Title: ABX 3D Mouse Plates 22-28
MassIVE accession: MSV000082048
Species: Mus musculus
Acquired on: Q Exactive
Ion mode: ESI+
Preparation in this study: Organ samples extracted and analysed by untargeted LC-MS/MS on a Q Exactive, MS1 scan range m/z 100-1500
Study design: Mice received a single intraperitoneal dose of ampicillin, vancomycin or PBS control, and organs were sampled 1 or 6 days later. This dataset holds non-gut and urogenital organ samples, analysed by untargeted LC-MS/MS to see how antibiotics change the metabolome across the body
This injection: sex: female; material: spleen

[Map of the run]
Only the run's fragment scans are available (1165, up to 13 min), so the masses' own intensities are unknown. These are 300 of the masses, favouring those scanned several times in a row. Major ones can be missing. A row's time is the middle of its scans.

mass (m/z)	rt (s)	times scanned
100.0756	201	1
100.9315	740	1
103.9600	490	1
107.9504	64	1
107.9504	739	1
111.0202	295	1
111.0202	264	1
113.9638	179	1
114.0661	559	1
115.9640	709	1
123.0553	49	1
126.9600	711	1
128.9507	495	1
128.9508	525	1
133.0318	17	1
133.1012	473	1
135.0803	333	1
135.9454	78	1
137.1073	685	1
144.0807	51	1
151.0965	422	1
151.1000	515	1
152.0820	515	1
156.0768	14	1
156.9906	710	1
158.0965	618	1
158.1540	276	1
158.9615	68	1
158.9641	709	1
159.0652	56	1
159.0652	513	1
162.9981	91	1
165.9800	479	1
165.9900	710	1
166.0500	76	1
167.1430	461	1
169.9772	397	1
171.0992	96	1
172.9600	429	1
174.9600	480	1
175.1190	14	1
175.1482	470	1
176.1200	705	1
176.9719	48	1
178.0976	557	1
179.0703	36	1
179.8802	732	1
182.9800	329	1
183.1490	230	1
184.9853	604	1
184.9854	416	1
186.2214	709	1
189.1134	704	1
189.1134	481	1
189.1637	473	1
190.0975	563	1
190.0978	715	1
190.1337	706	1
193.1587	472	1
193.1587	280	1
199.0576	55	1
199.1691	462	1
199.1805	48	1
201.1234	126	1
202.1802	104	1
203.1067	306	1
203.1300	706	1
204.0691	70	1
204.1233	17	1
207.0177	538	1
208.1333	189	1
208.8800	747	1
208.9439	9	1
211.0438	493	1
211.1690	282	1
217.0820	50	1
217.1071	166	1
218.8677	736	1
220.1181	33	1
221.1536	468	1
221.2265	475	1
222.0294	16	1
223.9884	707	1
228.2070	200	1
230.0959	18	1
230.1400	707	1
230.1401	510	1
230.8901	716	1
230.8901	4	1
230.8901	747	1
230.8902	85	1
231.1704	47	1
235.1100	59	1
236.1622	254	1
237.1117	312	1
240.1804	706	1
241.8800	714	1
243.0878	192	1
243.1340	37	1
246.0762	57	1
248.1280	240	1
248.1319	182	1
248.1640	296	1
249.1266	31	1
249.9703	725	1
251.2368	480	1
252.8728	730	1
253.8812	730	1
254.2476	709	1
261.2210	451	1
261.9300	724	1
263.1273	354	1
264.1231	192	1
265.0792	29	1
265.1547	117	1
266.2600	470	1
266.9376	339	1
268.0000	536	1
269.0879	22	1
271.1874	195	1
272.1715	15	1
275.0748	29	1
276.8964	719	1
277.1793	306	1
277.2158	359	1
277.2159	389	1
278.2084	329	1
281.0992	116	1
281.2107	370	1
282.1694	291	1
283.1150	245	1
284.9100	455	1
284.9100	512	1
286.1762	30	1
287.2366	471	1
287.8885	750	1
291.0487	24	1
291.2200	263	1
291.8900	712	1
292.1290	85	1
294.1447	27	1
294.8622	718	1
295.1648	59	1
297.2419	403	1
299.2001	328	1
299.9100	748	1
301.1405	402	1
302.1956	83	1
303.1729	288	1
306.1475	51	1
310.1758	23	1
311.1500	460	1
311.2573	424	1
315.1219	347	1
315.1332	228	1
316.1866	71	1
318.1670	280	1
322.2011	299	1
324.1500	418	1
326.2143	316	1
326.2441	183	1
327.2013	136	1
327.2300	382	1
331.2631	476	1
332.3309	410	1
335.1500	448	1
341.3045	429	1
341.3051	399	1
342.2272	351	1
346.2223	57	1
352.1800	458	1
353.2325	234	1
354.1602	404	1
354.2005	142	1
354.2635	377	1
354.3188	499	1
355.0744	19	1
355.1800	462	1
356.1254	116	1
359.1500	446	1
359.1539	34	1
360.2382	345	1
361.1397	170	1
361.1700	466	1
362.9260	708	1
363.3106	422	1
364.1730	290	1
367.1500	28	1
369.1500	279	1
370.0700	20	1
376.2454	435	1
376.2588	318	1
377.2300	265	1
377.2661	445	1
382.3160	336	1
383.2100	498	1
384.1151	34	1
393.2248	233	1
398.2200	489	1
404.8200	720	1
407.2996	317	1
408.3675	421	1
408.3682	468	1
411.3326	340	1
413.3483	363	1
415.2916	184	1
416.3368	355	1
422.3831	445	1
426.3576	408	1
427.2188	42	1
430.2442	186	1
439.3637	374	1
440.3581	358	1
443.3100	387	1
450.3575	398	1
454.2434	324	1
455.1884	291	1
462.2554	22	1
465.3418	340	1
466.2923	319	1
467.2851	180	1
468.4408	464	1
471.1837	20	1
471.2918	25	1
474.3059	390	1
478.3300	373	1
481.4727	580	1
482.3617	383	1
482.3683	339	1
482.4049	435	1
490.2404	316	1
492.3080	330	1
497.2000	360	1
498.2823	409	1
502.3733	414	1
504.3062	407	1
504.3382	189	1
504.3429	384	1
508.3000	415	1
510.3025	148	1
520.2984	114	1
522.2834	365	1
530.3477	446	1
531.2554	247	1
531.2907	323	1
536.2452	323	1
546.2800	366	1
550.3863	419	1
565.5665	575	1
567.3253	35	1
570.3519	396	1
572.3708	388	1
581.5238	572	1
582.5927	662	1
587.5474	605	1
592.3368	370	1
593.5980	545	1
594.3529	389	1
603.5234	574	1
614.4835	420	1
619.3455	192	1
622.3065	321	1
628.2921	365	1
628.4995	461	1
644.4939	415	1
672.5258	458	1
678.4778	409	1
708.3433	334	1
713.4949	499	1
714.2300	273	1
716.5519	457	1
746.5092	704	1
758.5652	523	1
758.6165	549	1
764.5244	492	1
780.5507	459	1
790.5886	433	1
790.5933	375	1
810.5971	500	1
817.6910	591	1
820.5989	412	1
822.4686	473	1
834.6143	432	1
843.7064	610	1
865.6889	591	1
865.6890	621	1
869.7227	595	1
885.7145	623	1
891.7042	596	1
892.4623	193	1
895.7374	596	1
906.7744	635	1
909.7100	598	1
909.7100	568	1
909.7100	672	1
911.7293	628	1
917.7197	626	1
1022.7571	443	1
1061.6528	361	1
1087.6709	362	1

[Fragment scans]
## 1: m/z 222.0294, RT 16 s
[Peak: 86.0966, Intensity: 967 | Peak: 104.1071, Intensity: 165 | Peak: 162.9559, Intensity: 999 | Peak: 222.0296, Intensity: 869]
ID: Phosphocholine, C[N+](C)(C)CCOP(=O)([O-])O; C5H14NO4P, [M+K]+. No standard was run. Estimated probability 0.92.
Ranked candidates for C5H14NO4P [M+K]+: Phosphocholine, C[N+](C)(C)CCOP(=O)([O-])O 0.92; other 0.08
Peak formulas, by exact mass: 86.0966: C5H12N+; 104.1071: C5H14NO+ choline; 162.9559: C2H5KO4P+ (loss of C3H9N); 222.0296: precursor

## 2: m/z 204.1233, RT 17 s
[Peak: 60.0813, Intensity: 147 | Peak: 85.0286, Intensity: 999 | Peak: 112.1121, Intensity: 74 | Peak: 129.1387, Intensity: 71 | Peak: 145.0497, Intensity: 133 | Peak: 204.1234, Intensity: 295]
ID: Putatively Acetylcarnitine (C9H18NO4, [M]+): CC(=O)OC(CC(=O)O)C[N+](C)(C)C A positional isomer or stereoisomer could give the same spectrum.
Peak formulas, by exact mass: 60.0813: C3H10N+ protonated trimethylamine; 85.0286: C4H5O2+ acylcarnitine marker; 145.0497: C6H9O4+ (loss of C3H9N); 204.1234: precursor

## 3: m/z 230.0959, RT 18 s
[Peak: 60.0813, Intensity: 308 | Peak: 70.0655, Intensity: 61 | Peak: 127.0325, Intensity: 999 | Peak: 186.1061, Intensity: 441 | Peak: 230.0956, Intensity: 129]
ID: Putatively Ergothioneine (C9H15N3O2S, [M+H]+): C[N+](C)(C)C(Cc1c[nH]c(=S)[nH]1)C(=O)[O-].
Peak formulas, by exact mass: 60.0813: C3H10N+ protonated trimethylamine; 127.0325: C5H7N2S+; 186.1061: C8H16N3S+ (loss of CO2); 230.0956: precursor

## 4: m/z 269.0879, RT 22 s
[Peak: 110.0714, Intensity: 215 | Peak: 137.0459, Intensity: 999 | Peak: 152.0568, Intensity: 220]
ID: [M+H]+ of C10H12N4O5, probably Inosine, O=c1nc[nH]c2c1ncn2C1OC(CO)C(O)C1O. Estimated probability 0.70.
Ranked candidates for C10H12N4O5 [M+H]+: Inosine, O=c1nc[nH]c2c1ncn2C1OC(CO)C(O)C1O 0.70; Allopurinol riboside, OCC1OC(n2ncc3c(O)ncnc32)C(O)C1O 0.04; other 0.26
Peak formulas, by exact mass: 110.0714: C5H8N3+; 137.0459: C5H5N4O+

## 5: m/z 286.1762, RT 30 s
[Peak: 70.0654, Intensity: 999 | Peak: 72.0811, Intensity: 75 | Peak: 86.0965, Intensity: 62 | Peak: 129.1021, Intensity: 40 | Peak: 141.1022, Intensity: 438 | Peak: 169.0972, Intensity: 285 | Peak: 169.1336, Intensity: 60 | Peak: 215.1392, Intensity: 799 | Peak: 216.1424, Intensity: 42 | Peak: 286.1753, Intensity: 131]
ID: [M+H]+ of C13H23N3O4; a weak lead is Ala-Pro-Val, CC(N)C(=O)N1CCCC1C(=O)NC(C(=O)O)C(C)C or something close to it. Estimated probability 0.65.
Peak formulas, by exact mass: 70.0654: C4H8N+; 72.0811: C4H10N+; 86.0965: C5H12N+; 129.1021: C6H13N2O+; 141.1022: C7H13N2O+; 169.0972: C8H13N2O2+; 169.1336: C9H17N2O+; 215.1392: C10H19N2O3+ (loss of C3H5NO); 286.1753: precursor

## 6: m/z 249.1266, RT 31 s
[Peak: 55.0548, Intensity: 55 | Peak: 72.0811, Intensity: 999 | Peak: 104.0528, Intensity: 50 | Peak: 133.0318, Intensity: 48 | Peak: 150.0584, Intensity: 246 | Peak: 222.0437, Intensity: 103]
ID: C10H20N2O3S, [M+H]+, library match (level 2). SMILES CSCCC(NC(=O)C(N)C(C)C)C(=O)O.
Peak formulas, by exact mass: 55.0548: C4H7+; 72.0811: C4H10N+ valine immonium; 104.0528: C4H10NS+; 133.0318: C5H9O2S+; 150.0584: C5H12NO2S+ (loss of C5H9NO)

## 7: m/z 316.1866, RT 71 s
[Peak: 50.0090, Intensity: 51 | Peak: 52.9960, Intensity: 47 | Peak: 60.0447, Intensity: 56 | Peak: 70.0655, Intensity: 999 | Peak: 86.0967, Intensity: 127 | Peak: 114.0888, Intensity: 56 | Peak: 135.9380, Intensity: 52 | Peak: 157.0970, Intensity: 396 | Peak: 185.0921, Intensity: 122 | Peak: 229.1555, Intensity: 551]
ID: [M+H]+ of C14H25N3O5; a weak lead is Ser-Pro-Ile, CCC(C)C(NC(=O)C1CCCN1C(=O)C(N)CO)C(=O)O or something close to it. Estimated probability 0.55.
Peak formulas, by exact mass: 60.0447: C2H6NO+; 70.0655: C4H8N+; 86.0967: C5H12N+; 157.0970: C7H13N2O2+; 185.0921: C8H13N2O3+; 229.1555: C11H21N2O3+ (loss of C3H5NO2)

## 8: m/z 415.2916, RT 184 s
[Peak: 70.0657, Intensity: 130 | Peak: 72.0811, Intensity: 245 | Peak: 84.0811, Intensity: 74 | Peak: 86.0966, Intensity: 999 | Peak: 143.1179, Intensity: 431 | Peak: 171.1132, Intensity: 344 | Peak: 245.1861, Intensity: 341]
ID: [M+H]+ of C20H38N4O5; a weak lead is CC(C)CC(NC(=O)C(CC(C)C)NC(=O)C(NC(=O)C(C)N)C(C)C)C(=O)O or something close to it. Estimated probability 0.51.
Peak formulas, by exact mass: 70.0657: C4H8N+; 72.0811: C4H10N+; 84.0811: C5H10N+; 86.0966: C5H12N+; 143.1179: C7H15N2O+; 171.1132: C8H15N2O2+; 245.1861: C12H25N2O3+

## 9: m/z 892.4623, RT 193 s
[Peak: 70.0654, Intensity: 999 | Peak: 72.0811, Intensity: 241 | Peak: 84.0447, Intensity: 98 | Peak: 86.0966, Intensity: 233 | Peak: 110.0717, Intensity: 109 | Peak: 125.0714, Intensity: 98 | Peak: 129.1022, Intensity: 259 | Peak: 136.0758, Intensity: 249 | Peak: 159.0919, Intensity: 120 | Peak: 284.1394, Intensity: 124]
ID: [M+H]+ of C44H61N9O11; a weak lead is CC(C)C(N)C(=O)NC(C(=O)NC(Cc1ccc(O)cc1)C(=O)N1CCCC1C(=O)NC(Cc1c[nH]c2ccccc12)C(=O)NC(C(=O)NC(CCC(N)=O)C(=O)O)C(C)O)C(C)C or something close to it. Estimated probability 0.58.
Peak formulas, by exact mass: 70.0654: C4H8N+; 72.0811: C4H10N+; 84.0447: C4H6NO+; 86.0966: C5H12N+; 110.0717: C5H8N3+; 125.0714: C6H9N2O+; 129.1022: C6H13N2O+; 136.0758: C8H10NO+; 159.0919: C10H11N2+; 284.1394: C16H18N3O2+

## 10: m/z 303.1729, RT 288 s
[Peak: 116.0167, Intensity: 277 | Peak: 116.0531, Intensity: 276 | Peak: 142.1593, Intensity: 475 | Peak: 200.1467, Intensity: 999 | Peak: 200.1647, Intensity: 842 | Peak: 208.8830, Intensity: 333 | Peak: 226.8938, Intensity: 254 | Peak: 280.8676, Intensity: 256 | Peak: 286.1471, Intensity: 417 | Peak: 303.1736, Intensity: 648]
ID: [M+H]+ of C14H26N2O3S; probably 2-[(2-octyl-1,3-thiazolidine-4-carbonyl)amino]acetic acid, CCCCCCCCC1NC(C(=O)NCC(=O)O)CS1 or a near isomer. Estimated probability 0.71. Class: Carboxylic acids and derivatives.
Peak formulas, by exact mass: 116.0167: C4H6NOS+; 116.0531: C5H10NS+; 142.1593: C9H20N+; 200.1467: C11H22NS+; 200.1647: C11H22NO2+; 286.1471: C14H24NO3S+ (loss of NH3); 303.1736: precursor

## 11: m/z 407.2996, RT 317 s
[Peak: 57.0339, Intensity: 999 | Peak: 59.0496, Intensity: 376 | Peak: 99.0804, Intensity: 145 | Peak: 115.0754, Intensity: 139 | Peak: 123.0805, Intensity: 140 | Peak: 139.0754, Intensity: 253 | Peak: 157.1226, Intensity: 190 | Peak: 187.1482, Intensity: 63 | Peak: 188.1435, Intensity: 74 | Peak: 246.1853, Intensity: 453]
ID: Tentatively C=CCOCC(C)OCC(C)OCC(C)OCC(C)OCC(C)OCC(C)O (C21H42O7, [M+H]+). Estimated probability 0.55.
Ranked candidates for C21H42O7 [M+H]+: C=CCOCC(C)OCC(C)OCC(C)OCC(C)OCC(C)OCC(C)O 0.55; other 0.45
Peak formulas, by exact mass: 57.0339: C3H5O+; 59.0496: C3H7O+; 99.0804: C6H11O+; 115.0754: C6H11O2+; 123.0805: C8H11O+; 139.0754: C8H11O2+; 157.1226: C9H17O2+; 187.1482: C14H19+

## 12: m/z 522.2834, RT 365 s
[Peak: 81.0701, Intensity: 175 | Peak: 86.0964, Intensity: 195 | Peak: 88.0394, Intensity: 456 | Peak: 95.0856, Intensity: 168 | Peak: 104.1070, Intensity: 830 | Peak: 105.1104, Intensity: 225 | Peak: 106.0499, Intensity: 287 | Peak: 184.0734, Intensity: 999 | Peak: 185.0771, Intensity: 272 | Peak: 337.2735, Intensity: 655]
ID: A weak lead: LPS 18:2, C24H44NO9P, [M+H]+. Estimated probability 0.70.
Peak formulas, by exact mass: 81.0701: C6H9+; 86.0964: C5H12N+; 88.0394: C3H6NO2+; 95.0856: C7H11+; 104.1070: C5H14NO+; 106.0499: C3H8NO3+; 184.0734: C5H15NO4P+; 337.2735: C21H37O3+

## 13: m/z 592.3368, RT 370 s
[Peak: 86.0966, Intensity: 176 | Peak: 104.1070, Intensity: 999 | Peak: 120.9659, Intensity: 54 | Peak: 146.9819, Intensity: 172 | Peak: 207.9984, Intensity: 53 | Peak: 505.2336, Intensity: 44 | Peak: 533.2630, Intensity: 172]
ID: Probably LPC 22:5, C30H52NO7P, as [M+Na]+. Estimated probability 0.88.
Peak formulas, by exact mass: 86.0966: C5H12N+; 104.1070: C5H14NO+; 146.9819: C2H5NaO4P+; 207.9984: C3H8NNaO6P+; 505.2336: C25H39NaO7P+ (loss of C5H13N); 533.2630: C27H43NaO7P+ (loss of C3H9N)

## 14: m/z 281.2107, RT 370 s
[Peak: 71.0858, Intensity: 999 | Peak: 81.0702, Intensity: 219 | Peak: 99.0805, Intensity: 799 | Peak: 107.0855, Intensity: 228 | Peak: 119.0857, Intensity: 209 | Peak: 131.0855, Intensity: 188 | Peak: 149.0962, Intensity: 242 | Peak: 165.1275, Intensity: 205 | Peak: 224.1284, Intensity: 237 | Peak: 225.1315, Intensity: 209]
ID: A weak lead: FA 17:3;O, C17H28O3, [M+H]+. Estimated probability 0.64.
Peak formulas, by exact mass: 71.0858: C5H11+; 81.0702: C6H9+; 99.0805: C6H11O+; 107.0855: C8H11+; 119.0857: C9H11+; 131.0855: C10H11+; 149.0962: C10H13O+; 165.1275: C11H17O+

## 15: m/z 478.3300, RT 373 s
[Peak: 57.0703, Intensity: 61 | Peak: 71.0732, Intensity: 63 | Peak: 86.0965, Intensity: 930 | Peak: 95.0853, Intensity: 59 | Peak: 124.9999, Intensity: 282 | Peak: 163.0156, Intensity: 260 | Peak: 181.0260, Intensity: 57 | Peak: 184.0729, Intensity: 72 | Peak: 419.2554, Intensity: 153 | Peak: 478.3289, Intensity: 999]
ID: Probably LPC 16:0, C24H50NO7P, as [M+H-H2O]+. Estimated probability 0.82.
Peak formulas, by exact mass: 57.0703: C4H9+; 86.0965: C5H12N+; 95.0853: C7H11+; 124.9999: C2H6O4P+; 163.0156: C5H8O4P+; 181.0260: C5H10O5P+; 184.0729: C5H15NO4P+; 419.2554: C21H40O6P+ (loss of C3H9N); 478.3289: precursor

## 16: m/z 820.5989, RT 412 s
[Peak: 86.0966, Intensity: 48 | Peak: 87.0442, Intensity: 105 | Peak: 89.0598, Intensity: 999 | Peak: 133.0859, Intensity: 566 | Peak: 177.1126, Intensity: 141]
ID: [M+NH4]+ of C40H82O15; a weak lead is CCCCCCCCCCCCOCCOCCOCCOCCOCCOCCOCCOCCOCCOCCOCCOCCOCCOCCO or something close to it. Estimated probability 0.53. Class: Organooxygen compounds.
Peak formulas, by exact mass: 87.0442: C4H7O2+; 89.0598: C4H9O2+; 133.0859: C6H13O3+; 177.1126: C8H17O4+

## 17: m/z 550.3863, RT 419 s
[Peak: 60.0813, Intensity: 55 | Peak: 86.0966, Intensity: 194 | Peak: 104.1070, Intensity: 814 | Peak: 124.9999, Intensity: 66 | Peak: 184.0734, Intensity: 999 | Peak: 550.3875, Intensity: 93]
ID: Level 3: LPC 20:1 | C28H56NO7P | [M+H]+. Double-bond position and branching are not determined.
Peak formulas, by exact mass: 60.0813: C3H10N+; 86.0966: C5H12N+; 104.1070: C5H14NO+; 124.9999: C2H6O4P+; 184.0734: C5H15NO4P+; 550.3875: precursor

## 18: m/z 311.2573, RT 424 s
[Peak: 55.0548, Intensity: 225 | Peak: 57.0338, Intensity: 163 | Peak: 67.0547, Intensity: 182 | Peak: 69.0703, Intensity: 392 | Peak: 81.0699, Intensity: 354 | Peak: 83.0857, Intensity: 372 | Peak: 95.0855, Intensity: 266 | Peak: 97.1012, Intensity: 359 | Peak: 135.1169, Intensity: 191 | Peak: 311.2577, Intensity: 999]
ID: A weak lead: MG 16:1, C19H36O4, [M+H-H2O]+. Estimated probability 0.52.
Peak formulas, by exact mass: 55.0548: C4H7+; 57.0338: C3H5O+; 67.0547: C5H7+; 69.0703: C5H9+; 81.0699: C6H9+; 83.0857: C6H11+; 95.0855: C7H11+; 97.1012: C7H13+; 135.1169: C10H15+; 311.2577: precursor

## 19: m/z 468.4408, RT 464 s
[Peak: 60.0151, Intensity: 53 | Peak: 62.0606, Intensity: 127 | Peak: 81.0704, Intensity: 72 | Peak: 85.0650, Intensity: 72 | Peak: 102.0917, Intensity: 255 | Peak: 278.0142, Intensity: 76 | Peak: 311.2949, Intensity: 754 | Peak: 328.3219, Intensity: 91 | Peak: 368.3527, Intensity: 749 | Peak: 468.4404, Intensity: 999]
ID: [M+H]+ of C29H57NO3; probably CCCCCCCCCCCCCCCCCC(=O)OCCN1C(C)(C)CC(O)CC1(C)C or a near isomer. Estimated probability 0.71.
Peak formulas, by exact mass: 62.0606: C2H8NO+; 81.0704: C6H9+; 85.0650: C5H9O+; 102.0917: C5H12NO+; 311.2949: C20H39O2+; 328.3219: C20H42NO2+; 368.3527: C23H46NO2+; 468.4404: precursor

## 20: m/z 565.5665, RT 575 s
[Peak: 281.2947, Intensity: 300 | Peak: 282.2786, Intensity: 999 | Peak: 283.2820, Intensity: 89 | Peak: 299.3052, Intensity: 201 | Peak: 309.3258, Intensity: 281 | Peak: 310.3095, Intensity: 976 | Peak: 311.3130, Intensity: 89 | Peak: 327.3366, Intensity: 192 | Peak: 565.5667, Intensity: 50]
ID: [M+H]+ of C36H72N2O2; probably N-[2-(hexadecanoylamino)ethyl]octadecanamide, CCCCCCCCCCCCCCCCCC(=O)NCCNC(=O)CCCCCCCCCCCCCCC or a near isomer. Estimated probability 0.73. Class: Fatty Acyls.
Peak formulas, by exact mass: 281.2947: C18H37N2+; 282.2786: C18H36NO+; 299.3052: C18H39N2O+; 309.3258: C20H41N2+; 310.3095: C20H40NO+; 327.3366: C20H43N2O+; 565.5667: precursor

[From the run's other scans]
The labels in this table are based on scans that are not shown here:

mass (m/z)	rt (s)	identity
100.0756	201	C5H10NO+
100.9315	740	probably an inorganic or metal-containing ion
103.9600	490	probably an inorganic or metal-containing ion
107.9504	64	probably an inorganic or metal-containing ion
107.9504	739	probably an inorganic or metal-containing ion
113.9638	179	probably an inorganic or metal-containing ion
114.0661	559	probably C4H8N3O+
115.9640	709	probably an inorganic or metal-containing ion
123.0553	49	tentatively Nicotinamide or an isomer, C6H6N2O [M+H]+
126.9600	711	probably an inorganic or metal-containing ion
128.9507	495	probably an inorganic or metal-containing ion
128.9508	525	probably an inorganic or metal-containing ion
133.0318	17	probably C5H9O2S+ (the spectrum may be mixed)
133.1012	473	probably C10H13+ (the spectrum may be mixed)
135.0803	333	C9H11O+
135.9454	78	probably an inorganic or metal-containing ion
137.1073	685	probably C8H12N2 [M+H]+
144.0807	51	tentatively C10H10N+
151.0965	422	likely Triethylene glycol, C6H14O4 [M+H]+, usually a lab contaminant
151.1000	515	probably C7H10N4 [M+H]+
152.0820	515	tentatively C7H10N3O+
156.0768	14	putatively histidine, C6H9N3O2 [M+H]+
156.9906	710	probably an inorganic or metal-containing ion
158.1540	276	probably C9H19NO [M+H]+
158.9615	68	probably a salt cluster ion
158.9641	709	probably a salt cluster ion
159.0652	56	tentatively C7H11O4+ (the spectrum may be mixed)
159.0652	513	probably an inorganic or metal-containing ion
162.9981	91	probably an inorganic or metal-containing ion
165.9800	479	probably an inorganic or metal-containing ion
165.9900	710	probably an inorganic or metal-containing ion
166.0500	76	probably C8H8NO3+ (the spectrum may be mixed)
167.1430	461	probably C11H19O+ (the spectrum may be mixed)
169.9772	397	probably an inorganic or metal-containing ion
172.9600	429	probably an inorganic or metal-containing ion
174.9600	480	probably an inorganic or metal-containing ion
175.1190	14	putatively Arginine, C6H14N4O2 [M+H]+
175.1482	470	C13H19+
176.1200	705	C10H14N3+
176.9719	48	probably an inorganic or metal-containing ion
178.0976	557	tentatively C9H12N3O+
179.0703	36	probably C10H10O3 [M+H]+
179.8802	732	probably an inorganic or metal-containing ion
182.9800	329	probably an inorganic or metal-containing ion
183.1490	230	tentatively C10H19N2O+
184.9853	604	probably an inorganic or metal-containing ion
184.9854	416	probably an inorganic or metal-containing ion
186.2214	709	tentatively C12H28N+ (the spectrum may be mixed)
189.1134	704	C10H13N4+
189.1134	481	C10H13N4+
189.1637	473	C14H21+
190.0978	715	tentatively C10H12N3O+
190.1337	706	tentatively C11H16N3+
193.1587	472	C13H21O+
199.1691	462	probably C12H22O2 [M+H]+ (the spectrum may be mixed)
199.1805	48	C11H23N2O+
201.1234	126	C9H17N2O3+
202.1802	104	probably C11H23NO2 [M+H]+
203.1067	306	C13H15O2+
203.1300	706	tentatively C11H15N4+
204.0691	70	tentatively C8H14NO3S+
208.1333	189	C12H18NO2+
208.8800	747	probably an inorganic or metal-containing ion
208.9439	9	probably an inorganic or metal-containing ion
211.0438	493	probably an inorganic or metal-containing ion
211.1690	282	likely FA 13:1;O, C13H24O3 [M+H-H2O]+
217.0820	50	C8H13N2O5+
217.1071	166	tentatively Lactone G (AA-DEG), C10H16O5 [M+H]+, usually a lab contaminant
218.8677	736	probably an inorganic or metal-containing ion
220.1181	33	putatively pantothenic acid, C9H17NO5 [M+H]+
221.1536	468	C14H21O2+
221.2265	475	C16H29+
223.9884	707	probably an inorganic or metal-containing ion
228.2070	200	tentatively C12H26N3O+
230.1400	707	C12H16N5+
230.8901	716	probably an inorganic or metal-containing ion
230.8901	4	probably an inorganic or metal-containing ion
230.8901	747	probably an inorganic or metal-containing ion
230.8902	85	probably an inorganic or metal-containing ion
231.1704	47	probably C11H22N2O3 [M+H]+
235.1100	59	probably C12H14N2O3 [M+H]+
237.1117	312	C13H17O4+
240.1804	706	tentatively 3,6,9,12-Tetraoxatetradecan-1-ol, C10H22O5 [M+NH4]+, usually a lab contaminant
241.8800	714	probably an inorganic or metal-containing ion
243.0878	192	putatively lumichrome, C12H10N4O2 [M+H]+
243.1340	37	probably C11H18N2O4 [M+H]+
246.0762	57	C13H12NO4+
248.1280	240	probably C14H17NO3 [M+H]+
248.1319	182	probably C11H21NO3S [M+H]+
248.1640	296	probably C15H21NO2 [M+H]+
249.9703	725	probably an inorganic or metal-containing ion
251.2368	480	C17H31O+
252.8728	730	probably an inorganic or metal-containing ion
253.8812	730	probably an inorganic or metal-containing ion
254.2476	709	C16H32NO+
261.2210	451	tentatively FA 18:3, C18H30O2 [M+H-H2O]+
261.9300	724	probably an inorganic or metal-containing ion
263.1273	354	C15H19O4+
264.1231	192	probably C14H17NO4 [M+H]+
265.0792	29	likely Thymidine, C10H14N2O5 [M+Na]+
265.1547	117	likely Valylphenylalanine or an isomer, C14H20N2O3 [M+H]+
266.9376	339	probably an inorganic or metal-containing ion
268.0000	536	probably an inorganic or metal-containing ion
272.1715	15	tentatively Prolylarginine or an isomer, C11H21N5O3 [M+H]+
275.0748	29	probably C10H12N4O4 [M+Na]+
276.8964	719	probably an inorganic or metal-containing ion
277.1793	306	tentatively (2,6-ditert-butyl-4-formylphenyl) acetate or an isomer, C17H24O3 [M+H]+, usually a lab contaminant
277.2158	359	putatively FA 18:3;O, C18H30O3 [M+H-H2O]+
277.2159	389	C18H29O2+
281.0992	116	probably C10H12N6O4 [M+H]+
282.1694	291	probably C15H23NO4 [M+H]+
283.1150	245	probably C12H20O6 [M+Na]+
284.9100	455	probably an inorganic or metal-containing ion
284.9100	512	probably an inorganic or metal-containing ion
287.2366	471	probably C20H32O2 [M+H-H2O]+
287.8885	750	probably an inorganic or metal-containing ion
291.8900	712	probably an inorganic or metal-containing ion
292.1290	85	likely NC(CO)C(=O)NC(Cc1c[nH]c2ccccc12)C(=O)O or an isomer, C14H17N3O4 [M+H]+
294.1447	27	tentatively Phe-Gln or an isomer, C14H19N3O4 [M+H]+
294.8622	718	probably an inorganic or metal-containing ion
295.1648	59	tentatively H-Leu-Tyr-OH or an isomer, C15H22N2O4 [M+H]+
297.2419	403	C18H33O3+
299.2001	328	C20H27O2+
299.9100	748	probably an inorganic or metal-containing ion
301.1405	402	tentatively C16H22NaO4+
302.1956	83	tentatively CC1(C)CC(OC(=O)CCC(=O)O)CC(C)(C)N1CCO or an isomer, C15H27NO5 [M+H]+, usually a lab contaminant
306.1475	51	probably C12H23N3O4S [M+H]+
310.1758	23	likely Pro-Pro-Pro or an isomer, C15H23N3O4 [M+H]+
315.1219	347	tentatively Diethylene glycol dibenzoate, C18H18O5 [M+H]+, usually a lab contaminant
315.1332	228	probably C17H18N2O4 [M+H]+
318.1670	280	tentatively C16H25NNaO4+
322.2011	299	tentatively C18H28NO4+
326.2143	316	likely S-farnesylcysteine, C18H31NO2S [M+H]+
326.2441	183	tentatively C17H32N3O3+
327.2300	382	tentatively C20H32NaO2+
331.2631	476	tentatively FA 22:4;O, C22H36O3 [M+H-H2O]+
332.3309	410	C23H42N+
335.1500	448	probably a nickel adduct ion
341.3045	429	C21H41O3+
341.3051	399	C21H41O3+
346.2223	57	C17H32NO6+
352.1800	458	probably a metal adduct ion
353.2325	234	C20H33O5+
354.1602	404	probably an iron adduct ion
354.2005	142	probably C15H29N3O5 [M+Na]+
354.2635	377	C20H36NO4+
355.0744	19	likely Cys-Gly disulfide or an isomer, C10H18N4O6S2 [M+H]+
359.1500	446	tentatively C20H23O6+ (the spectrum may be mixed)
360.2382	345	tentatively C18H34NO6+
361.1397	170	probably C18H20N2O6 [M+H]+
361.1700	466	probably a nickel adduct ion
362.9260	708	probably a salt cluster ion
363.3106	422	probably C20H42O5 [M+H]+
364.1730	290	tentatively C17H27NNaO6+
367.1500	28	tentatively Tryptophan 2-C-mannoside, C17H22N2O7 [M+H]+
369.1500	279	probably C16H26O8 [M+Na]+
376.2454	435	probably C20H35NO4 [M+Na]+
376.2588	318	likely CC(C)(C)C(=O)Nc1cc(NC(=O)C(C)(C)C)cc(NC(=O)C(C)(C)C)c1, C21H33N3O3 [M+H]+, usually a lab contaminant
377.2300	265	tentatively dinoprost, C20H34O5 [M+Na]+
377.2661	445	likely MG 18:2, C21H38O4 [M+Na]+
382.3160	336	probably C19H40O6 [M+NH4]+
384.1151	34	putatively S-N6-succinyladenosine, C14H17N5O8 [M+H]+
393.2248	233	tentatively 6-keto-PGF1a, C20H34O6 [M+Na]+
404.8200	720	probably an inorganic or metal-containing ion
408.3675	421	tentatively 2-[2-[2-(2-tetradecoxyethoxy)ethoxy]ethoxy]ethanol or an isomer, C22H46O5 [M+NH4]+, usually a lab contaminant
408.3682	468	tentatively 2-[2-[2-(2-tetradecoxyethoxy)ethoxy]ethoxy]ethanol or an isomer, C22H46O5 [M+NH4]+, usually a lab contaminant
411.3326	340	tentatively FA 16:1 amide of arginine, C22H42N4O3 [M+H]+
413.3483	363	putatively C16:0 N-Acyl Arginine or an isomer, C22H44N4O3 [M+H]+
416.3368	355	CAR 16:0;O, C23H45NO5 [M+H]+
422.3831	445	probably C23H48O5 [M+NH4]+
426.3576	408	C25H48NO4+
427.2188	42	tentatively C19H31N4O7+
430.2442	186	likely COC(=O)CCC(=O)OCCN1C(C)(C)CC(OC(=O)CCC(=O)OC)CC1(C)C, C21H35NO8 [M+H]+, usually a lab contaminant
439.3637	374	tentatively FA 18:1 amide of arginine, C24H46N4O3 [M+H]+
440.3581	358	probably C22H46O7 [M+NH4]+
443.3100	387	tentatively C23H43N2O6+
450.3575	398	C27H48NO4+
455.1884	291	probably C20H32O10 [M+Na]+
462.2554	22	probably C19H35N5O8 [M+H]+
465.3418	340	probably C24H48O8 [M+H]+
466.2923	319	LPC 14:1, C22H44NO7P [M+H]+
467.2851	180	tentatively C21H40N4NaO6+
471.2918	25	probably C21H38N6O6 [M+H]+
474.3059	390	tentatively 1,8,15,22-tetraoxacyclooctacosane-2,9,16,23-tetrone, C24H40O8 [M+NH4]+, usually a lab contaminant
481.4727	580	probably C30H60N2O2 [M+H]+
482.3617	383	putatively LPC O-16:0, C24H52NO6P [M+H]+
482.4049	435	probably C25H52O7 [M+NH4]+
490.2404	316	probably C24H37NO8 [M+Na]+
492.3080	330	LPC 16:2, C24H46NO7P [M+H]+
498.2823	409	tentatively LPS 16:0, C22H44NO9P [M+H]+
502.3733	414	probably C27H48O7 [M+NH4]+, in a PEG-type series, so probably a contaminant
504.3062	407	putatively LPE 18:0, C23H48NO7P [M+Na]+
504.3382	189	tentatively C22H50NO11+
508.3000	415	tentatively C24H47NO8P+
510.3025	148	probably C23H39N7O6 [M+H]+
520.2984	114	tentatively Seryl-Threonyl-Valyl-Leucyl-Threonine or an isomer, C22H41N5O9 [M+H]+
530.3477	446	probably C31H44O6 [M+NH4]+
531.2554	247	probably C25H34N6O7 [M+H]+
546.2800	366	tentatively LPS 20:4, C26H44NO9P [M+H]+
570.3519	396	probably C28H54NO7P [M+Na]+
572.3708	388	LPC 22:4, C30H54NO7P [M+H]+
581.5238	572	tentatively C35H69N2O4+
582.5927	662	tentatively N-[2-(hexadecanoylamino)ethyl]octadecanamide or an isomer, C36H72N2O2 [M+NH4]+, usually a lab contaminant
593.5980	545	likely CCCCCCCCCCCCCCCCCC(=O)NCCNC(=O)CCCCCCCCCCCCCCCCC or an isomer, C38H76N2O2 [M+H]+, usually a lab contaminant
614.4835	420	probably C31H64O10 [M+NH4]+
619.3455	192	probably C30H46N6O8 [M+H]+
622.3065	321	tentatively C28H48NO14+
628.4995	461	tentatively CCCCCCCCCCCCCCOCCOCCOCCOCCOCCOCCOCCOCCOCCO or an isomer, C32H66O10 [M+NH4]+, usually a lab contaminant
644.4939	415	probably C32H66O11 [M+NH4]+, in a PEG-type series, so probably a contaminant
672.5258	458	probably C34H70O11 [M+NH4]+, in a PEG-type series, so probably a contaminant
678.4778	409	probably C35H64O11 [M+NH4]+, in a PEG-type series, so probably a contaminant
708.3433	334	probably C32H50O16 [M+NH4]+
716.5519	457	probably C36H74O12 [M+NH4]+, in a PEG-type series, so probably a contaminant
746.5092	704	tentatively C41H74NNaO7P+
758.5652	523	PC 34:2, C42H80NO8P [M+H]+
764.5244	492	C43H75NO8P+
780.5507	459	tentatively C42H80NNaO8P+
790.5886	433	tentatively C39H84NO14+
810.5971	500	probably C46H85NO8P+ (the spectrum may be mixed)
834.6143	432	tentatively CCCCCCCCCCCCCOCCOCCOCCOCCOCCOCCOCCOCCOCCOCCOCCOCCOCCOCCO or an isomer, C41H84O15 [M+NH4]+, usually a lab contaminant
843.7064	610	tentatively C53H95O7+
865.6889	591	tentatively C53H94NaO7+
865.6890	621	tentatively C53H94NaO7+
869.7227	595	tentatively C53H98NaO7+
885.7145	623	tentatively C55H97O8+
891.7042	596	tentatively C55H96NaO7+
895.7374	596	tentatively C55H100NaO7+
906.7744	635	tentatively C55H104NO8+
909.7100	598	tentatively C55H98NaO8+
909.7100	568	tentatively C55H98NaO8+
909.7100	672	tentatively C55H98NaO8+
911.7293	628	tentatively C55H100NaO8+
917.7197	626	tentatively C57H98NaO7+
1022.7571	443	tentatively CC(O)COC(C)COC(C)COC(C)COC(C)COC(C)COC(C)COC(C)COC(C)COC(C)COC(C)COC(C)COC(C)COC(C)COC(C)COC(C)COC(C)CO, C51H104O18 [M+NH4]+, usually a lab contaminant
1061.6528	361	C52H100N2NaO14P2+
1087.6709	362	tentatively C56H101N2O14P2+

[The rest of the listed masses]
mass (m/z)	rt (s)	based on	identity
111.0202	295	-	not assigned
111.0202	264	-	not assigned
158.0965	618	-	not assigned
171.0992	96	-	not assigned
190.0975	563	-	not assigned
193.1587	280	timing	probably [M+H-2H2O]+ of the molecule that gives 211.1690 (likely FA 13:1;O)
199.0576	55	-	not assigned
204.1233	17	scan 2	putatively Acetylcarnitine, C9H18NO4 [M]+
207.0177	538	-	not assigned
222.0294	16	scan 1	Phosphocholine, C5H14NO4P [M+K]+
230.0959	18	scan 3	putatively Ergothioneine, C9H15N3O2S [M+H]+
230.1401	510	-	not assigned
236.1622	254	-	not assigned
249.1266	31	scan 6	putatively CSCCC(NC(=O)C(N)C(C)C)C(=O)O, C10H20N2O3S [M+H]+
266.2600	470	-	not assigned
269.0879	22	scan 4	likely Inosine, C10H12N4O5 [M+H]+
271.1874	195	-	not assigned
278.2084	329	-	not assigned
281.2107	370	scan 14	tentatively FA 17:3;O, C17H28O3 [M+H]+
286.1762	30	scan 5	tentatively Ala-Pro-Val or an isomer, C13H23N3O4 [M+H]+
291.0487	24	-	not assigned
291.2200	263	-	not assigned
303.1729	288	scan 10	likely 2-[(2-octyl-1,3-thiazolidine-4-carbonyl)amino]acetic acid or an isomer, C14H26N2O3S [M+H]+
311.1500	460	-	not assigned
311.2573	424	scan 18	tentatively MG 16:1, C19H36O4 [M+H-H2O]+
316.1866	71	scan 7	tentatively Ser-Pro-Ile or an isomer, C14H25N3O5 [M+H]+
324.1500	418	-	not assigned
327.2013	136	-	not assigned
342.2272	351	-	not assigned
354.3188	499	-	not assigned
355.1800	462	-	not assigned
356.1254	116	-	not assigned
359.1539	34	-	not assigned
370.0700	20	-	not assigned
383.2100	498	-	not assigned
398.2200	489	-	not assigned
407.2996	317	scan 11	tentatively C=CCOCC(C)OCC(C)OCC(C)OCC(C)OCC(C)OCC(C)O, C21H42O7 [M+H]+, usually a lab contaminant
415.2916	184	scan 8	tentatively CC(C)CC(NC(=O)C(CC(C)C)NC(=O)C(NC(=O)C(C)N)C(C)C)C(=O)O or an isomer, C20H38N4O5 [M+H]+
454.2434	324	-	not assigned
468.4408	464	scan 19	likely CCCCCCCCCCCCCCCCCC(=O)OCCN1C(C)(C)CC(O)CC1(C)C or an isomer, C29H57NO3 [M+H]+, usually a lab contaminant
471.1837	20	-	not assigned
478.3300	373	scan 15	likely LPC 16:0, C24H50NO7P [M+H-H2O]+
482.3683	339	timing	probably [M+NH4]+ of the molecule that gives 465.3418 (C24H48O8)
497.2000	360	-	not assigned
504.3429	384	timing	probably [M+Na]+ of the molecule that gives 482.3617 (putatively LPC O-16:0)
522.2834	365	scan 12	tentatively LPS 18:2, C24H44NO9P [M+H]+
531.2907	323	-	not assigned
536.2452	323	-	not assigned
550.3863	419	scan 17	LPC 20:1, C28H56NO7P [M+H]+
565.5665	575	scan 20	likely N-[2-(hexadecanoylamino)ethyl]octadecanamide or an isomer, C36H72N2O2 [M+H]+, usually a lab contaminant
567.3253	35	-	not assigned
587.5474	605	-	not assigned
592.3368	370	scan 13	likely LPC 22:5, C30H52NO7P [M+Na]+
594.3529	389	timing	probably [M+Na]+ of the molecule that gives 572.3708 (LPC 22:4)
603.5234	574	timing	probably [M+K]+ of the molecule that gives 565.5665 (likely N-[2-(hexadecanoylamino)ethyl]octadecanamide or an isomer), usually a lab contaminant
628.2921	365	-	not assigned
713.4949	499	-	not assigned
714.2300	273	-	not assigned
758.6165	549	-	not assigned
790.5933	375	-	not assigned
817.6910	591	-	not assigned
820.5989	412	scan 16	tentatively CCCCCCCCCCCCOCCOCCOCCOCCOCCOCCOCCOCCOCCOCCOCCOCCOCCOCCO or an isomer, C40H82O15 [M+NH4]+, usually a lab contaminant
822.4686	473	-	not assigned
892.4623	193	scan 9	tentatively CC(C)C(N)C(=O)NC(C(=O)NC(Cc1ccc(O)cc1)C(=O)N1CCCC1C(=O)NC(Cc1c[nH]c2ccccc12)C(=O)NC(C(=O)NC(CCC(N)=O)C(=O)O)C(C)O)C(C)C or an isomer, C44H61N9O11 [M+H]+

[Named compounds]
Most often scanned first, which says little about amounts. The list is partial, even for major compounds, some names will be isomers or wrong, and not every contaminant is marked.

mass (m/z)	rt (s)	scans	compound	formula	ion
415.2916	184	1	tentatively CC(C)CC(NC(=O)C(CC(C)C)NC(=O)C(NC(=O)C(C)N)C(C)C)C(=O)O or an isomer	C20H38N4O5	[M+H]+
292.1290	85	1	likely NC(CO)C(=O)NC(Cc1c[nH]c2ccccc12)C(=O)O or an isomer	C14H17N3O4	[M+H]+
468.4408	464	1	likely CCCCCCCCCCCCCCCCCC(=O)OCCN1C(C)(C)CC(O)CC1(C)C or an isomer, usually a lab contaminant	C29H57NO3	[M+H]+
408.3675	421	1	tentatively 2-[2-[2-(2-tetradecoxyethoxy)ethoxy]ethoxy]ethanol or an isomer, usually a lab contaminant	C22H46O5	[M+NH4]+
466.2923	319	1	LPC 14:1	C22H44NO7P	[M+H]+
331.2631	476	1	tentatively FA 22:4;O	C22H36O3	[M+H-H2O]+
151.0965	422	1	likely Triethylene glycol, usually a lab contaminant	C6H14O4	[M+H]+
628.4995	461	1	tentatively CCCCCCCCCCCCCCOCCOCCOCCOCCOCCOCCOCCOCCOCCO or an isomer, usually a lab contaminant	C32H66O10	[M+NH4]+
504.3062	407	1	putatively LPE 18:0	C23H48NO7P	[M+Na]+
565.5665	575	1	likely N-[2-(hexadecanoylamino)ethyl]octadecanamide or an isomer, usually a lab contaminant	C36H72N2O2	[M+H]+
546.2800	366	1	tentatively LPS 20:4	C26H44NO9P	[M+H]+
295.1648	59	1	tentatively H-Leu-Tyr-OH or an isomer	C15H22N2O4	[M+H]+
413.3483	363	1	putatively C16:0 N-Acyl Arginine or an isomer	C22H44N4O3	[M+H]+
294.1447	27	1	tentatively Phe-Gln or an isomer	C14H19N3O4	[M+H]+
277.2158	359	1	putatively FA 18:3;O	C18H30O3	[M+H-H2O]+
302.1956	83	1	tentatively CC1(C)CC(OC(=O)CCC(=O)O)CC(C)(C)N1CCO or an isomer, usually a lab contaminant	C15H27NO5	[M+H]+
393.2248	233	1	tentatively 6-keto-PGF1a	C20H34O6	[M+Na]+
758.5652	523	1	PC 34:2	C42H80NO8P	[M+H]+
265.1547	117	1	likely Valylphenylalanine or an isomer	C14H20N2O3	[M+H]+
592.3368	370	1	likely LPC 22:5	C30H52NO7P	[M+Na]+
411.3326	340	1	tentatively FA 16:1 amide of arginine	C22H42N4O3	[M+H]+
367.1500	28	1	tentatively Tryptophan 2-C-mannoside	C17H22N2O7	[M+H]+
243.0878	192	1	putatively lumichrome	C12H10N4O2	[M+H]+
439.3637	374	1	tentatively FA 18:1 amide of arginine	C24H46N4O3	[M+H]+
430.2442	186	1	likely COC(=O)CCC(=O)OCCN1C(C)(C)CC(OC(=O)CCC(=O)OC)CC1(C)C, usually a lab contaminant	C21H35NO8	[M+H]+
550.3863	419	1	LPC 20:1	C28H56NO7P	[M+H]+
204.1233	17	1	putatively Acetylcarnitine	C9H18NO4	[M]+
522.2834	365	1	tentatively LPS 18:2	C24H44NO9P	[M+H]+
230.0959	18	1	putatively Ergothioneine	C9H15N3O2S	[M+H]+
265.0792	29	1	likely Thymidine	C10H14N2O5	[M+Na]+
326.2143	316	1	likely S-farnesylcysteine	C18H31NO2S	[M+H]+
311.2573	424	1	tentatively MG 16:1	C19H36O4	[M+H-H2O]+
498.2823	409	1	tentatively LPS 16:0	C22H44NO9P	[M+H]+
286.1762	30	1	tentatively Ala-Pro-Val or an isomer	C13H23N3O4	[M+H]+
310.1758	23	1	likely Pro-Pro-Pro or an isomer	C15H23N3O4	[M+H]+
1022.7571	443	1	tentatively CC(O)COC(C)COC(C)COC(C)COC(C)COC(C)COC(C)COC(C)COC(C)COC(C)COC(C)COC(C)COC(C)COC(C)COC(C)COC(C)COC(C)CO, usually a lab contaminant	C51H104O18	[M+NH4]+
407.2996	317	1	tentatively C=CCOCC(C)OCC(C)OCC(C)OCC(C)OCC(C)OCC(C)O, usually a lab contaminant	C21H42O7	[M+H]+
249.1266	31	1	putatively CSCCC(NC(=O)C(N)C(C)C)C(=O)O	C10H20N2O3S	[M+H]+
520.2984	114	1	tentatively Seryl-Threonyl-Valyl-Leucyl-Threonine or an isomer	C22H41N5O9	[M+H]+
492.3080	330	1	LPC 16:2	C24H46NO7P	[M+H]+
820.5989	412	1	tentatively CCCCCCCCCCCCOCCOCCOCCOCCOCCOCCOCCOCCOCCOCCOCCOCCOCCOCCO or an isomer, usually a lab contaminant	C40H82O15	[M+NH4]+
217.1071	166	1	tentatively Lactone G (AA-DEG), usually a lab contaminant	C10H16O5	[M+H]+
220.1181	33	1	putatively pantothenic acid	C9H17NO5	[M+H]+
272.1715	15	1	tentatively Prolylarginine or an isomer	C11H21N5O3	[M+H]+
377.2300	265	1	tentatively dinoprost	C20H34O5	[M+Na]+
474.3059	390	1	tentatively 1,8,15,22-tetraoxacyclooctacosane-2,9,16,23-tetrone, usually a lab contaminant	C24H40O8	[M+NH4]+
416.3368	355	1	CAR 16:0;O	C23H45NO5	[M+H]+
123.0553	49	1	tentatively Nicotinamide or an isomer	C6H6N2O	[M+H]+
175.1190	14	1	putatively Arginine	C6H14N4O2	[M+H]+
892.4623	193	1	tentatively CC(C)C(N)C(=O)NC(C(=O)NC(Cc1ccc(O)cc1)C(=O)N1CCCC1C(=O)NC(Cc1c[nH]c2ccccc12)C(=O)NC(C(=O)NC(CCC(N)=O)C(=O)O)C(C)O)C(C)C or an isomer	C44H61N9O11	[M+H]+
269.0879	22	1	likely Inosine	C10H12N4O5	[M+H]+
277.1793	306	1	tentatively (2,6-ditert-butyl-4-formylphenyl) acetate or an isomer, usually a lab contaminant	C17H24O3	[M+H]+
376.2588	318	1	likely CC(C)(C)C(=O)Nc1cc(NC(=O)C(C)(C)C)cc(NC(=O)C(C)(C)C)c1, usually a lab contaminant	C21H33N3O3	[M+H]+
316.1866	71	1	tentatively Ser-Pro-Ile or an isomer	C14H25N3O5	[M+H]+
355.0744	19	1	likely Cys-Gly disulfide or an isomer	C10H18N4O6S2	[M+H]+
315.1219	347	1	tentatively Diethylene glycol dibenzoate, usually a lab contaminant	C18H18O5	[M+H]+
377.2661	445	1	likely MG 18:2	C21H38O4	[M+Na]+
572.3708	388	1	LPC 22:4	C30H54NO7P	[M+H]+
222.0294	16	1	Phosphocholine	C5H14NO4P	[M+K]+
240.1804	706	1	tentatively 3,6,9,12-Tetraoxatetradecan-1-ol, usually a lab contaminant	C10H22O5	[M+NH4]+
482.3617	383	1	putatively LPC O-16:0	C24H52NO6P	[M+H]+
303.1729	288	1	likely 2-[(2-octyl-1,3-thiazolidine-4-carbonyl)amino]acetic acid or an isomer	C14H26N2O3S	[M+H]+
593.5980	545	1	likely CCCCCCCCCCCCCCCCCC(=O)NCCNC(=O)CCCCCCCCCCCCCCCCC or an isomer, usually a lab contaminant	C38H76N2O2	[M+H]+
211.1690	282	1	likely FA 13:1;O	C13H24O3	[M+H-H2O]+
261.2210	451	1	tentatively FA 18:3	C18H30O2	[M+H-H2O]+
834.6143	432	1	tentatively CCCCCCCCCCCCCOCCOCCOCCOCCOCCOCCOCCOCCOCCOCCOCCOCCOCCOCCO or an isomer, usually a lab contaminant	C41H84O15	[M+NH4]+
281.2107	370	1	tentatively FA 17:3;O	C17H28O3	[M+H]+
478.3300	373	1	likely LPC 16:0	C24H50NO7P	[M+H-H2O]+
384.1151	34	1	putatively S-N6-succinyladenosine	C14H17N5O8	[M+H]+
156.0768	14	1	putatively histidine	C6H9N3O2	[M+H]+